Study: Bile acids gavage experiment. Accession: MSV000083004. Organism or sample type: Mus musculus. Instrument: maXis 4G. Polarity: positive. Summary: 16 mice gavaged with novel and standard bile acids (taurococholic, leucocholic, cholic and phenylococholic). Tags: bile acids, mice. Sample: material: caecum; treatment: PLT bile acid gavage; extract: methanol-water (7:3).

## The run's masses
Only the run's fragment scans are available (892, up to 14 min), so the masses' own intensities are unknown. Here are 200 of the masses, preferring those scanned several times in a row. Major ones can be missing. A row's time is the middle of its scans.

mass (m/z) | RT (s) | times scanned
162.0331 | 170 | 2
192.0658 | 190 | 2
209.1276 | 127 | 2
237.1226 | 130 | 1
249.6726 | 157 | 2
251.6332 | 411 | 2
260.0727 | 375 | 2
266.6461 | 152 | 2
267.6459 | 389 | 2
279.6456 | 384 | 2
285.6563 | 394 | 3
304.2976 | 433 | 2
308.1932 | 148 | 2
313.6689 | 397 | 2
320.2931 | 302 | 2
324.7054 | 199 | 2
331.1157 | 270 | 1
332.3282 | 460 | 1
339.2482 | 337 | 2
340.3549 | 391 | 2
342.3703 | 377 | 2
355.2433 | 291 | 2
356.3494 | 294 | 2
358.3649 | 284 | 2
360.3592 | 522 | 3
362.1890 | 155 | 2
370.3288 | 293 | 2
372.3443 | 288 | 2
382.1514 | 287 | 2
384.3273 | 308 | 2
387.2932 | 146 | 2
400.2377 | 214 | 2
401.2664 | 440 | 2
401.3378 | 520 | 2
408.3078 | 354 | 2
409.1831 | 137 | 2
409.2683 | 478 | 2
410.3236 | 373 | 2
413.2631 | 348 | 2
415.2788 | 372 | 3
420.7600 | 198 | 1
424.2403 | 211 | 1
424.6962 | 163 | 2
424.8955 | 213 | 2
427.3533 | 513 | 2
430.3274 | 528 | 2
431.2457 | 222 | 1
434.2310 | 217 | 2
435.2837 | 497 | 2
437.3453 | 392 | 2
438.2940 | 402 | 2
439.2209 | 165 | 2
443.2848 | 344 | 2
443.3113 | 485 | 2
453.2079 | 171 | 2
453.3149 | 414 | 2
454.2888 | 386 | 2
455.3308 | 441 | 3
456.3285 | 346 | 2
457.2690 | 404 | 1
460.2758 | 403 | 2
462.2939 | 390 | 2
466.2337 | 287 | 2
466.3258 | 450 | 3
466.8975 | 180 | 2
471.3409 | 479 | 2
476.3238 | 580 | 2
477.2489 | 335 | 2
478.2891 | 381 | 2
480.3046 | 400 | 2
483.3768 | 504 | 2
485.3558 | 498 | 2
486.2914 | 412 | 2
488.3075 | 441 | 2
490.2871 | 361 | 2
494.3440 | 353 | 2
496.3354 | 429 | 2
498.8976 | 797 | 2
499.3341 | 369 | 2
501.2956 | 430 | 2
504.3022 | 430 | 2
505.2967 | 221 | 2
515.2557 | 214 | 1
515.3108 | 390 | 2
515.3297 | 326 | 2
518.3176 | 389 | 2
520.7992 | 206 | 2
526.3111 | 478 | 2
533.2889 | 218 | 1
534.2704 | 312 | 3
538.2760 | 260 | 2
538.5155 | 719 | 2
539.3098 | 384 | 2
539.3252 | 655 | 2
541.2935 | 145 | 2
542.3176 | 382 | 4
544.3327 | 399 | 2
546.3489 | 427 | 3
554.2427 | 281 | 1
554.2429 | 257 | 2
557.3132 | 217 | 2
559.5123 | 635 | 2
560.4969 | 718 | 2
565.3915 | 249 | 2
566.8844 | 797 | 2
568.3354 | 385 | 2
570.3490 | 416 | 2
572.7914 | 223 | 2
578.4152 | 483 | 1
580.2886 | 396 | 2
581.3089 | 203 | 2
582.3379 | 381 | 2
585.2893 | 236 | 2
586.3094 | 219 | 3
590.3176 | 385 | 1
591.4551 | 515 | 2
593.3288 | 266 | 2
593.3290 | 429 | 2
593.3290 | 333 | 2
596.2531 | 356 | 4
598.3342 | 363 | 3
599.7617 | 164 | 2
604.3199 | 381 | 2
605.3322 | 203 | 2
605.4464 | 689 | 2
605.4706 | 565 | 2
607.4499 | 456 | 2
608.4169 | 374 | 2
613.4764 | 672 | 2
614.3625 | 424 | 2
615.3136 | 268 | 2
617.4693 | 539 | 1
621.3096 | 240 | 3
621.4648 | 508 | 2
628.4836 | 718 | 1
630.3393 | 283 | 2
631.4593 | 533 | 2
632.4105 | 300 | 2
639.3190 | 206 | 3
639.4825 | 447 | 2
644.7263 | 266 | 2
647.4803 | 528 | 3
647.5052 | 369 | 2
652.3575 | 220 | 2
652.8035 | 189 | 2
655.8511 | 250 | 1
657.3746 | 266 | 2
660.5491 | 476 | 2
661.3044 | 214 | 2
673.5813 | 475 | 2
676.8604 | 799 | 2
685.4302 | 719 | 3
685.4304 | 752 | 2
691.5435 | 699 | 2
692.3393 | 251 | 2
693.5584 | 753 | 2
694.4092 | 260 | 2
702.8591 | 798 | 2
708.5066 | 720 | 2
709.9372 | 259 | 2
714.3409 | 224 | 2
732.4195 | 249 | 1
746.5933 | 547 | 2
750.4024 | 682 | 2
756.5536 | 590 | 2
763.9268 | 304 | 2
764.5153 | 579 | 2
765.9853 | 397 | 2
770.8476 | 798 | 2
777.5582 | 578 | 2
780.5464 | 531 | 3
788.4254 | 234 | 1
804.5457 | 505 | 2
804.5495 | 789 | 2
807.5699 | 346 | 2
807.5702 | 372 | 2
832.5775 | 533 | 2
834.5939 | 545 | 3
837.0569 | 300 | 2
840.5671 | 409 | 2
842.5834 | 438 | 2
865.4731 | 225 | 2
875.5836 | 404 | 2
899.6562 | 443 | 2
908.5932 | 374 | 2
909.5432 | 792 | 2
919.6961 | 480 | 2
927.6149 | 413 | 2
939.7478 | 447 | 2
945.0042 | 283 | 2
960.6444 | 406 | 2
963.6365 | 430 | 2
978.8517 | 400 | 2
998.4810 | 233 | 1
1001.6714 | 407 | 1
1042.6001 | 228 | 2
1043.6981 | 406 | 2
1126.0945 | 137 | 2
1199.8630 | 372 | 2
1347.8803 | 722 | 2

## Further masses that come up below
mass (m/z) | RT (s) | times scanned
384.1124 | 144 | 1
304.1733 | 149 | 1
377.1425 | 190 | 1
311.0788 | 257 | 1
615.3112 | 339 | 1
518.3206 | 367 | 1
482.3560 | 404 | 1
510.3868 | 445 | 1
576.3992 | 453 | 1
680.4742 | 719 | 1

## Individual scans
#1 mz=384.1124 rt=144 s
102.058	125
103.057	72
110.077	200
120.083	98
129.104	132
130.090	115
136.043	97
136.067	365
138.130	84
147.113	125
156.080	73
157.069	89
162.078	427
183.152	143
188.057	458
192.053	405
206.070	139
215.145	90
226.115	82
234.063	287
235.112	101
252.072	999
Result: Tentatively S-N6-succinyladenosine, O=C(O)CC(Nc1ncnc2c1ncn2C1OC(CO)C(O)C1O)C(=O)O (C14H17N5O8, [M+H]+).
Structure candidates for C14H17N5O8 [M+H]+, most likely first: S-N6-succinyladenosine, O=C(O)CC(Nc1ncnc2c1ncn2C1OC(CO)C(O)C1O)C(=O)O 0.60; other 0.40
Annotated peaks: 162.078 = C7H8N5+; 206.070 = C10H10N2O3+•; 234.063 = C9H8N5O3+ (loss of C5H10O5)

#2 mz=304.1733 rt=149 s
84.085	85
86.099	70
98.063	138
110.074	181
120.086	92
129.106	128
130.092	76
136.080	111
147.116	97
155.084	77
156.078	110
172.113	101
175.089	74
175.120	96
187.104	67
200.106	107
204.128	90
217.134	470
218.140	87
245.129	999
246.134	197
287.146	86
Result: [M+H]+ of C15H21N5O2; a weak lead is N=C(N)NCCCC1NC(=O)C(Cc2ccccc2)NC1=O or something close to it. A better scan would help confirm this.
Annotated peaks: 156.078 = C6H10N3O2+ (loss of C9H12N2); 172.113 = C12H14N+ (loss of C3H8N4O2); 175.120 = C6H15N4O2+ (loss of C9H7N); 200.106 = C11H12N4+•; 217.134 = C13H17N2O+ (loss of C2H5N3O); 245.129 = C14H17N2O2+ (loss of CH5N3)

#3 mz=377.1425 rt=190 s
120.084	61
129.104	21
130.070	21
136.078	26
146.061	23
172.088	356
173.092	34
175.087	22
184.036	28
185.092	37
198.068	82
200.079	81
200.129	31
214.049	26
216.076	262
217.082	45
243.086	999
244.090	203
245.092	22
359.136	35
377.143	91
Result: Level 3: C17H20N4O6 | [M+H]+ | Riboflavin or isomer | n1c2n(CC(O)C(O)C(O)CO)c3cc(C)c(C)cc3nc-2c(=O)[nH]c1=O.
Annotated peaks: 172.088 = C10H10N3+; 198.068 = C11H8N3O+ (loss of C6H13NO5); 216.076 = C8H12N2O5+•; 217.082 = C8H13N2O5+ (loss of C9H8N2O); 243.086 = C11H15O6+ (loss of C6H6N4); 377.143 = C17H21N4O6+ precursor

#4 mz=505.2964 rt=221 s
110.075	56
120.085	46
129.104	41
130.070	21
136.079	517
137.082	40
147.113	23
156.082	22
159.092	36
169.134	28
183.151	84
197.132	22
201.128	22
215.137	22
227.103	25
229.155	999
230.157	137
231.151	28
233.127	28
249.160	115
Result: [M+H]+ of C26H40N4O6; a weak lead is CCC(C)C(NC(=O)C1CCCN1C(=O)C(NC(=O)C(N)Cc1ccc(O)cc1)C(C)CC)C(=O)O or something close to it.
Structure candidates for C26H40N4O6 [M+H]+, most likely first: CCC(C)C(NC(=O)C1CCCN1C(=O)C(NC(=O)C(N)Cc1ccc(O)cc1)C(C)CC)C(=O)O 0.38; CCC(C)C(NC(=O)C1CCCN1C(=O)C(CC(C)C)NC(=O)C(N)Cc1ccc(O)cc1)C(=O)O (in silico) 0.03; CCC(C)C(NC(=O)C(N)Cc1ccc(O)cc1)C(=O)N1CCCC1C(=O)NC(CC(C)C)C(=O)O (in silico) 0.03; other 0.56
Annotated peaks: 229.155 = C11H21N2O3+; 249.160 = C14H21N2O2+

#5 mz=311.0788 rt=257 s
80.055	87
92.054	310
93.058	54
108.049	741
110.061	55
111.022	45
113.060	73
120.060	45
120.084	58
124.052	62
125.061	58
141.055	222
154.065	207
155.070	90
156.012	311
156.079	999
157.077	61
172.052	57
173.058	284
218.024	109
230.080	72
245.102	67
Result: Formula C12H14N4O4S, ion [M+H]+. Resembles Sulfadimethoxine (COc1cc(NS(=O)(=O)c2ccc(N)cc2)nc(OC)n1) but not peak for peak; possibly an isomer. Ambiguous: Sulfadoxine (COc1ncnc(NS(=O)(=O)c2ccc(N)cc2)c1OC) fits too.
Annotated peaks: 108.049 = C3H10NOS+; 124.052 = C5H6N3O+ (loss of C7H9NO3S); 141.055 = C7H9O3+ (loss of C5H6N4OS); 156.012 = C6H6NO2S+ (loss of C6H9N3O2); 218.024 = C6H8N3O4S+ (loss of C6H7N)

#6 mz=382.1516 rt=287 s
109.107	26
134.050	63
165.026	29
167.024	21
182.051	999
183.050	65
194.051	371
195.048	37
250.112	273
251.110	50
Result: Likely CSc1nc(NCC=C(C)C)c2ncn(C3OC(CO)C(O)C3O)c2n1 (C16H23N5O4S, [M+H]+).
Structure candidates for C16H23N5O4S [M+H]+, most likely first: CSc1nc(NCC=C(C)C)c2ncn(C3OC(CO)C(O)C3O)c2n1 0.75; other 0.25
Annotated peaks: 194.051 = C7H8N5S+ (loss of C9H16O4); 250.112 = C11H16N5S+ (*n1cnc2c(NCC=C(C)C)nc(SC)nc21)

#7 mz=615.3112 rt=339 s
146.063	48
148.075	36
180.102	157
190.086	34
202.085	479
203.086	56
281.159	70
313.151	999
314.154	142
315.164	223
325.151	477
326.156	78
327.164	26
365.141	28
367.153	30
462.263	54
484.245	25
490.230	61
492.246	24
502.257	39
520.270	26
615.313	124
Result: Tentatively Urobilinogen, CCC1=C(C)C(Cc2[nH]c(Cc3[nH]c(CC4NC(=O)C(C)=C4CC)c(C)c3CCC(=O)O)c(CCC(=O)O)c2C)NC1=O (C33H44N4O6, [M+Na]+). Class: Tetrapyrroles and derivatives.
Structure candidates for C33H44N4O6 [M+Na]+, most likely first: Urobilinogen, CCC1=C(C)C(Cc2[nH]c(Cc3[nH]c(CC4NC(=O)C(C)=C4CC)c(C)c3CCC(=O)O)c(CCC(=O)O)c2C)NC1=O 0.56; CCC1=C(C)C(Cc2[nH]c(Cc3[nH]c(CC4NC(=O)C(CC)=C4C)c(C)c3CCC(=O)O)c(CCC(=O)O)c2C)NC1=O 0.16; other 0.28
Annotated peaks: 180.102 = C10H14NO2+; 202.085 = C10H13NNaO2+; 281.159 = C11H22N4NaO3+; 315.164 = C11H24N4NaO5+; 490.230 = C26H33N3NaO5+ (loss of C7H11NO); 615.313 = C33H44N4NaO6+ precursor

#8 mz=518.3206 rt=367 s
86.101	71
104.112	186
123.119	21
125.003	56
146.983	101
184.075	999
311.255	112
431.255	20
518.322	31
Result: Likely the lipid LPC 18:3 (C26H48NO7P, [M+H]+).
Annotated peaks: 184.075 = C5H15NO4P+; 518.322 = C26H49NO7P+ precursor

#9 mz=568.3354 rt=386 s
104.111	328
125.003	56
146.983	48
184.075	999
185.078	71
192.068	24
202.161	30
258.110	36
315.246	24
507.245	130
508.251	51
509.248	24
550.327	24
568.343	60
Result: A weak lead: LPC 22:6, C30H50NO7P, [M+H]+. A better scan would help confirm this.
Annotated peaks: 184.075 = C5H15NO4P+; 568.343 = C30H51NO7P+ precursor

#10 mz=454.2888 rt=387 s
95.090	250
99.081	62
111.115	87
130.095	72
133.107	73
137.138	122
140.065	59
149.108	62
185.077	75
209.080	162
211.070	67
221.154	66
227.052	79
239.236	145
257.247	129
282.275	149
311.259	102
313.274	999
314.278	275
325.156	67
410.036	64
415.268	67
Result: Lipid: LPE 16:0 (C21H44NO7P, [M+H]+). The spectrum gives chain length, not branching or attachment site.
Annotated peaks: 99.081 = C6H11O+; 221.154 = C14H21O2+; 257.247 = C16H33O2+ (loss of C5H12NO5P); 311.259 = C19H35O3+; 313.274 = C19H37O3+ (loss of C2H8NO4P)

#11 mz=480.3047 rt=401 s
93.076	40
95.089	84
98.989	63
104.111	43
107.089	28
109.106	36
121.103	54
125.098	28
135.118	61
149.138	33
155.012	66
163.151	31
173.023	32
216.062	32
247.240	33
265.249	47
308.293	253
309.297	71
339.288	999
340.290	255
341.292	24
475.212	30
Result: [M+H]+ of LPE 18:1, C23H46NO7P (rule-based lipid annotation).
Annotated peaks: 121.103 = C9H13+; 135.118 = C10H15+; 339.288 = C21H39O3+ (loss of C2H8NO4P)

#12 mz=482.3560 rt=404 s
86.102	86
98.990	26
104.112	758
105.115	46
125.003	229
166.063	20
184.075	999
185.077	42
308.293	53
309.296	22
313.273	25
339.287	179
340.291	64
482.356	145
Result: A weak lead: LPC O-16:0, C24H52NO6P, [M+H]+. This ion alone may not settle the call.
Annotated peaks: 184.075 = C5H15NO4P+

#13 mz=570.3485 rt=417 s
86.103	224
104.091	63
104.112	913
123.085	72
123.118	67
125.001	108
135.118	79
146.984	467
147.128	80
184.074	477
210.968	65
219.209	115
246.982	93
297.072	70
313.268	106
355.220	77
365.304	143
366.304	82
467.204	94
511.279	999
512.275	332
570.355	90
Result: Likely the lipid LPC 20:2 (C28H54NO7P, [M+Na]+).
Annotated peaks: 125.001 = C2H6O4P+; 135.118 = C10H15+; 146.984 = C4H4O4P+; 365.304 = C21H42NaO3+; 511.279 = C25H45NaO7P+ (loss of C3H9N); 512.275 = C24H44NNaO7P+ (loss of C4H10); 570.355 = C28H54NNaO7P+ precursor

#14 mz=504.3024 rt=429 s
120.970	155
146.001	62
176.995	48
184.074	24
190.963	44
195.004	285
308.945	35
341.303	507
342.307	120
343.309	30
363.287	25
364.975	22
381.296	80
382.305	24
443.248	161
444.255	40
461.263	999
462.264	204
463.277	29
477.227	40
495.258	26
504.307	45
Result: [M+Na]+ of LPE 18:0, C23H48NO7P.
Annotated peaks: 120.970 = C2H2O4P+; 146.001 = C4H5NO3P+; 195.004 = C3H9NaO6P+; 461.263 = C21H43NaO7P+ (loss of C2H5N); 504.307 = C23H48NNaO7P+ precursor

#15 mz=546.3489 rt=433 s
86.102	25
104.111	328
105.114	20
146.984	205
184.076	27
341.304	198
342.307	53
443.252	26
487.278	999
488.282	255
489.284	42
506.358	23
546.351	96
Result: C26H54NO7P, seen as [M+Na]+: LPC 18:0.
Annotated peaks: 146.984 = C4H4O4P+; 184.076 = C12H10NO+; 341.304 = C21H41O3+; 487.278 = C23H45NaO7P+ (loss of C3H9N); 546.351 = C26H54NNaO7P+ precursor

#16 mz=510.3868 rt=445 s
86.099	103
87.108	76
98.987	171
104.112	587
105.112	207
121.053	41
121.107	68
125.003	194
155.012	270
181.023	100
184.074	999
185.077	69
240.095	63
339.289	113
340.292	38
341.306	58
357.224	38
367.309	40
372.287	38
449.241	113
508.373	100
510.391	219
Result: A weak lead: LPC O-18:0, C26H56NO6P, [M+H]+.
Annotated peaks: 155.012 = C3H8O5P+; 184.074 = C5H15NO4P+; 341.306 = C21H41O3+; 510.391 = C26H57NO6P+ precursor

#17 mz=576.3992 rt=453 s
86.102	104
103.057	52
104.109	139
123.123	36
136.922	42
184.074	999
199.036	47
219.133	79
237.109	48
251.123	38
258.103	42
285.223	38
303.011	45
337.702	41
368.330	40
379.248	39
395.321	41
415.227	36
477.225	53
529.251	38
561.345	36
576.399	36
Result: Likely the lipid LPC 22:2 (C30H58NO7P, [M+H]+).
Annotated peaks: 184.074 = C5H15NO4P+; 576.399 = C30H59NO7P+ precursor

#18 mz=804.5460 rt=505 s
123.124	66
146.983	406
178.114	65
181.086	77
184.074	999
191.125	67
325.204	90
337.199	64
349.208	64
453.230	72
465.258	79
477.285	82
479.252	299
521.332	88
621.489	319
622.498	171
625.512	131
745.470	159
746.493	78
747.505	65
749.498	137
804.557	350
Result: Likely the lipid PC 38:7 (C46H78NO8P, [M+H]+).
Annotated peaks: 181.086 = C10H13O3+; 184.074 = C5H15NO4P+; 325.204 = C18H29O5+; 749.498 = C42H72NO8P+•; 804.557 = C46H79NO8P+ precursor

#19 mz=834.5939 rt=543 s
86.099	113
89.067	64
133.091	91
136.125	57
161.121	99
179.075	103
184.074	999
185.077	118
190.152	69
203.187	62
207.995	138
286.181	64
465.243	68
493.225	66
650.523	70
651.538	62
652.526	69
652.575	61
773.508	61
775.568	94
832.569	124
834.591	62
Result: PC 40:6, C48H84NO8P, [M+H]+; phosphatidylcholine by its class-specific fragments. Sum composition; the individual chains are not resolved.
Annotated peaks: 184.074 = C5H15NO4P+; 286.181 = C18H24NO2+; 465.243 = C25H38O6P+; 775.568 = C46H80O7P+ (loss of C2H5NO)

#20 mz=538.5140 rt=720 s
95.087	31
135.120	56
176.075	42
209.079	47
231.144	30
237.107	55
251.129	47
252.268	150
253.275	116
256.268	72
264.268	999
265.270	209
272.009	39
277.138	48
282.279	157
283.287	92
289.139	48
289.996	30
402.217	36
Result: Level 3: Cer 18:1;O2/16:0 | C34H67NO3 | [M+H]+.
Annotated peaks: 252.268 = C17H34N+; 264.268 = C18H34N+; 282.279 = C18H36NO+

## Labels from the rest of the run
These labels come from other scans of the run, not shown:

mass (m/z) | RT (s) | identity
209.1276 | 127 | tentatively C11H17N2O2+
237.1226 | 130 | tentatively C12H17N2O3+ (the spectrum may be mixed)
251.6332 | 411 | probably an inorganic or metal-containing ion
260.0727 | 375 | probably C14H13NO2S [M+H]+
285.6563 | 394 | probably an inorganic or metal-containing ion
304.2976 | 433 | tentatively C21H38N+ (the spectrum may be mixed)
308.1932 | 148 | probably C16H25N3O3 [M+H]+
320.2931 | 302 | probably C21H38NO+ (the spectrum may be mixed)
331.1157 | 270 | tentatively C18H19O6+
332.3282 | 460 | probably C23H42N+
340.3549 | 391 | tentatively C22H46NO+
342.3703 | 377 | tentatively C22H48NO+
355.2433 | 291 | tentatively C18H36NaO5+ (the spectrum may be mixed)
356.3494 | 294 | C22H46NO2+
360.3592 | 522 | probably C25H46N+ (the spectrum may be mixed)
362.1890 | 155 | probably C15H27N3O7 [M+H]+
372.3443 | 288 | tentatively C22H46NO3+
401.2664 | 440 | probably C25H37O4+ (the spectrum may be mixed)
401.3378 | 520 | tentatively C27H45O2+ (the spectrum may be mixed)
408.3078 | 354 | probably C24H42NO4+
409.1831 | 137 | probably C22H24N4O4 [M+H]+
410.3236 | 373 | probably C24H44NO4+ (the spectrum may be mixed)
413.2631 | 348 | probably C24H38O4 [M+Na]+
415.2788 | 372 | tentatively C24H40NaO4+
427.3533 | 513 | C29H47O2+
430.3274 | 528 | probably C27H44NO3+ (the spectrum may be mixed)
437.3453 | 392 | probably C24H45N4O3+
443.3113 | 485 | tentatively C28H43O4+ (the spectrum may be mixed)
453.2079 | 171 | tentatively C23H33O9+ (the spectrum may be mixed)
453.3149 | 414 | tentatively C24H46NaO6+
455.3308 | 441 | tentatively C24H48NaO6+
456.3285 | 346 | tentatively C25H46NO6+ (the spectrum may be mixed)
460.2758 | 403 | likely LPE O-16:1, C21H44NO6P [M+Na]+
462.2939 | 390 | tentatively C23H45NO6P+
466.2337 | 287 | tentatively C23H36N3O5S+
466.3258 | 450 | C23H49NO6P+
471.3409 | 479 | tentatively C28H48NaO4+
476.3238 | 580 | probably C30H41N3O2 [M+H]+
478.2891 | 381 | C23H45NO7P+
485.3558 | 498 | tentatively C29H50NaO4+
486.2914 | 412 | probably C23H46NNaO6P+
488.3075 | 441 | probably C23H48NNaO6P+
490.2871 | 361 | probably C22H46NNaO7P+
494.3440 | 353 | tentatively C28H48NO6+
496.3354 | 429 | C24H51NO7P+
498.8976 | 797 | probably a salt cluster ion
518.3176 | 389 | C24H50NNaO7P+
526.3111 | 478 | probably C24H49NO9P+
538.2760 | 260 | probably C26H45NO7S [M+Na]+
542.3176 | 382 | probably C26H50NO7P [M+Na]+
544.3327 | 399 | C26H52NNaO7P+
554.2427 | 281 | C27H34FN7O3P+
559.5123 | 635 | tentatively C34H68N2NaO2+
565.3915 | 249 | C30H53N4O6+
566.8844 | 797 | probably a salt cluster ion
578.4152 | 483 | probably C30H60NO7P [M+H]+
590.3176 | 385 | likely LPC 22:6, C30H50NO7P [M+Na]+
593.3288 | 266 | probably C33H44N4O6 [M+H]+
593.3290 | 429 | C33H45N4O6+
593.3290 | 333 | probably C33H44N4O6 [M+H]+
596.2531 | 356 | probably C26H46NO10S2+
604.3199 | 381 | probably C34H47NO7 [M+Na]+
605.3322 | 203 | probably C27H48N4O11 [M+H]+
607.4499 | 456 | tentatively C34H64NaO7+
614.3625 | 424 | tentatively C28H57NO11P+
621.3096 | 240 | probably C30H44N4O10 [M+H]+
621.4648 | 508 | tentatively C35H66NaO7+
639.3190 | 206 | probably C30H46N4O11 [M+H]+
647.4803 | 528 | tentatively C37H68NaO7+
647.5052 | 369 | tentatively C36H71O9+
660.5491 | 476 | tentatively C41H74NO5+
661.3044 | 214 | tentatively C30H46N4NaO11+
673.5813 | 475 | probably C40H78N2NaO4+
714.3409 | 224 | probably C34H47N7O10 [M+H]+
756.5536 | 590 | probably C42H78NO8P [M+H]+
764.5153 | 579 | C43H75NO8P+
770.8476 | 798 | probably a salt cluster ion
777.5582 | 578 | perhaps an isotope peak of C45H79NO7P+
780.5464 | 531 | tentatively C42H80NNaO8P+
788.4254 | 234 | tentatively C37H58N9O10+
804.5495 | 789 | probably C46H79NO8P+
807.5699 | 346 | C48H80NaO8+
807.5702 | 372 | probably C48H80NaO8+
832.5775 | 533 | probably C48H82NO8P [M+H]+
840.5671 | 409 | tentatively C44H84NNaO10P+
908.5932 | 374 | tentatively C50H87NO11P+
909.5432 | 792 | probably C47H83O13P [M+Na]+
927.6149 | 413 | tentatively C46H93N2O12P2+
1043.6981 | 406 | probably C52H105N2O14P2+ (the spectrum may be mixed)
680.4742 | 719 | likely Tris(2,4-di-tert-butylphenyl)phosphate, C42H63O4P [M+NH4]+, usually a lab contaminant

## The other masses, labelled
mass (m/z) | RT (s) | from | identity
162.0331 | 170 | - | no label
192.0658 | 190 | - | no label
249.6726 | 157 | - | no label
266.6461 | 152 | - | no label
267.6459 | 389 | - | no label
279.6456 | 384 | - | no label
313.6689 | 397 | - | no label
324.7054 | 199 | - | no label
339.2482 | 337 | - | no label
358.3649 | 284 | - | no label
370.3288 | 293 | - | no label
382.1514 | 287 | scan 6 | likely CSc1nc(NCC=C(C)C)c2ncn(C3OC(CO)C(O)C3O)c2n1, C16H23N5O4S [M+H]+
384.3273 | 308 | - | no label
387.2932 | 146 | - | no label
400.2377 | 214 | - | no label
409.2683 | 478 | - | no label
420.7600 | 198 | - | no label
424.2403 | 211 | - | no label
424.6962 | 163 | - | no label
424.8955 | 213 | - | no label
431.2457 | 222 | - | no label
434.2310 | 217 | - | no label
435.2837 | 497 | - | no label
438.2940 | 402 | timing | probably [M+H]+ of the molecule that gives 460.2758 (likely LPE O-16:1)
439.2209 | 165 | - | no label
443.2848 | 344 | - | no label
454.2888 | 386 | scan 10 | LPE 16:0, C21H44NO7P [M+H]+
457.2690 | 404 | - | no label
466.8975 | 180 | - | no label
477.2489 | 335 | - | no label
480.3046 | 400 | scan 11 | LPE 18:1, C23H46NO7P [M+H]+
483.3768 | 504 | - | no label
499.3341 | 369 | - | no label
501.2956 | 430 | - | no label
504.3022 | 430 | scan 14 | LPE 18:0, C23H48NO7P [M+Na]+
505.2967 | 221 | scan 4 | tentatively CCC(C)C(NC(=O)C1CCCN1C(=O)C(NC(=O)C(N)Cc1ccc(O)cc1)C(C)CC)C(=O)O or an isomer, C26H40N4O6 [M+H]+
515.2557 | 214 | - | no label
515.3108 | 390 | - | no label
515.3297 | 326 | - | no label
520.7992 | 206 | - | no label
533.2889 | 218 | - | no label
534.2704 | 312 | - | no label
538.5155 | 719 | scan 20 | Cer 18:1;O2/16:0, C34H67NO3 [M+H]+
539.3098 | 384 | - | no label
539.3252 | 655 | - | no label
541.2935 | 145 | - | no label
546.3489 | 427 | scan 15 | putatively LPC 18:0, C26H54NO7P [M+Na]+
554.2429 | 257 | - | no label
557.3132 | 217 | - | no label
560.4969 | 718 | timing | probably [M+Na]+ of the molecule that gives 538.5155 (Cer 18:1;O2/16:0)
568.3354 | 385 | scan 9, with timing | probably [M+H]+ of the molecule that gives 590.3176 (likely LPC 22:6)
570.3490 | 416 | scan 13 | likely LPC 20:2, C28H54NO7P [M+Na]+
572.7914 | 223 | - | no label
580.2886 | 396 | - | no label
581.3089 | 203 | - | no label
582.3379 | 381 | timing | probably [M+H]+ of the molecule that gives 604.3199 (C34H47NO7)
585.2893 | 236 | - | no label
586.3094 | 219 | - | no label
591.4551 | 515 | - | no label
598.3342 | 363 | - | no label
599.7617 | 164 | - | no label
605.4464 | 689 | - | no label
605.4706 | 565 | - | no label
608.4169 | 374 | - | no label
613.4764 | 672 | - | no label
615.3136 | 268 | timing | probably [M+Na]+ of the molecule that gives 593.3288 (C33H44N4O6)
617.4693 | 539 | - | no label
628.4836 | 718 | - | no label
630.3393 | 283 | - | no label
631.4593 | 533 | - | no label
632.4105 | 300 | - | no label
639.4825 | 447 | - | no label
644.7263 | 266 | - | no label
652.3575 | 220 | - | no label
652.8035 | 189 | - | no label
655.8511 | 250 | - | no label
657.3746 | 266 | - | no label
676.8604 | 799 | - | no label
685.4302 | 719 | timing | probably [M+Na]+ of the molecule that gives 680.4742 (likely Tris(2,4-di-tert-butylphenyl)phosphate), usually a lab contaminant
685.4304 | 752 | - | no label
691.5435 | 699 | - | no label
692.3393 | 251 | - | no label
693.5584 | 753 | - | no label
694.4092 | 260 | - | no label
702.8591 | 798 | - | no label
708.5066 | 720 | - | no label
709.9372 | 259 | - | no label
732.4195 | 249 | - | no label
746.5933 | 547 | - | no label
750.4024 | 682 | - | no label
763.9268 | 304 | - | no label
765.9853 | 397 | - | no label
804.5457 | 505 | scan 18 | likely PC 38:7, C46H78NO8P [M+H]+
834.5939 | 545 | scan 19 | PC 40:6, C48H84NO8P [M+H]+
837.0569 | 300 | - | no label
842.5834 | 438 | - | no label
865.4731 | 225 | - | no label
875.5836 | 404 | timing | probably [2M+H]+ of the molecule that gives 460.2758 (likely LPE O-16:1)
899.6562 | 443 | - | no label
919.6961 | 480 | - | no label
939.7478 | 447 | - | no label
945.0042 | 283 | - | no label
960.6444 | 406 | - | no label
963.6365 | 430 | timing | probably [2M+H]+ of the molecule that gives 504.3022 (LPE 18:0)
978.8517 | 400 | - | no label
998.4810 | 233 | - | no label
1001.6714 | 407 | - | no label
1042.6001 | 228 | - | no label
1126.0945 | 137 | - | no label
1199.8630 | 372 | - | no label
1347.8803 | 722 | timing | probably [2M+Na]+ of the molecule that gives 680.4742 (likely Tris(2,4-di-tert-butylphenyl)phosphate), usually a lab contaminant
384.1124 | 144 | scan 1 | tentatively S-N6-succinyladenosine, C14H17N5O8 [M+H]+
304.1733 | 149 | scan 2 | tentatively N=C(N)NCCCC1NC(=O)C(Cc2ccccc2)NC1=O or an isomer, C15H21N5O2 [M+H]+
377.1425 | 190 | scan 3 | tentatively Riboflavin or an isomer, C17H20N4O6 [M+H]+
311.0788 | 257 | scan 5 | tentatively Sulfadimethoxine or an isomer, C12H14N4O4S [M+H]+, often an added standard
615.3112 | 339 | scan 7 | tentatively Urobilinogen, C33H44N4O6 [M+Na]+
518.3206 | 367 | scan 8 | likely LPC 18:3, C26H48NO7P [M+H]+
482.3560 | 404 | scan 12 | tentatively LPC O-16:0, C24H52NO6P [M+H]+
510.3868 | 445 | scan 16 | tentatively LPC O-18:0, C26H56NO6P [M+H]+
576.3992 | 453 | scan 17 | likely LPC 22:2, C30H58NO7P [M+H]+

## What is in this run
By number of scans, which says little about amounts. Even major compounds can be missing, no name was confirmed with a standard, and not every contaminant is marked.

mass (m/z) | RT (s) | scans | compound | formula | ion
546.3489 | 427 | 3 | putatively LPC 18:0 | C26H54NO7P | [M+Na]+
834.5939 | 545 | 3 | PC 40:6 | C48H84NO8P | [M+H]+
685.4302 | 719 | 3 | likely Tris(2,4-di-tert-butylphenyl)phosphate, usually a lab contaminant | C42H63O4P | probably [M+Na]+
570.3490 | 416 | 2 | likely LPC 20:2 | C28H54NO7P | [M+Na]+
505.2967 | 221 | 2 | tentatively CCC(C)C(NC(=O)C1CCCN1C(=O)C(NC(=O)C(N)Cc1ccc(O)cc1)C(C)CC)C(=O)O or an isomer | C26H40N4O6 | [M+H]+
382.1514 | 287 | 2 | likely CSc1nc(NCC=C(C)C)c2ncn(C3OC(CO)C(O)C3O)c2n1 | C16H23N5O4S | [M+H]+
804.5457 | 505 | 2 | likely PC 38:7 | C46H78NO8P | [M+H]+
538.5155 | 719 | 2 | Cer 18:1;O2/16:0 | C34H67NO3 | [M+H]+
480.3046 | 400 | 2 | LPE 18:1 | C23H46NO7P | [M+H]+
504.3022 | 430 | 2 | LPE 18:0 | C23H48NO7P | [M+Na]+
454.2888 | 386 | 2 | LPE 16:0 | C21H44NO7P | [M+H]+
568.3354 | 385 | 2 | likely LPC 22:6 | C30H50NO7P | probably [M+H]+
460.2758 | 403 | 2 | likely LPE O-16:1 | C21H44NO6P | [M+Na]+
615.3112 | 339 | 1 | tentatively Urobilinogen | C33H44N4O6 | [M+Na]+
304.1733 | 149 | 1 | tentatively N=C(N)NCCCC1NC(=O)C(Cc2ccccc2)NC1=O or an isomer | C15H21N5O2 | [M+H]+
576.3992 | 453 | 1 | likely LPC 22:2 | C30H58NO7P | [M+H]+
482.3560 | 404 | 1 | tentatively LPC O-16:0 | C24H52NO6P | [M+H]+
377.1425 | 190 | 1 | tentatively Riboflavin or an isomer | C17H20N4O6 | [M+H]+
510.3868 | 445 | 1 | tentatively LPC O-18:0 | C26H56NO6P | [M+H]+
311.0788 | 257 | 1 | tentatively Sulfadimethoxine or an isomer, often an added standard | C12H14N4O4S | [M+H]+
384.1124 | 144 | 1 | tentatively S-N6-succinyladenosine | C14H17N5O8 | [M+H]+
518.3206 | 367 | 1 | likely LPC 18:3 | C26H48NO7P | [M+H]+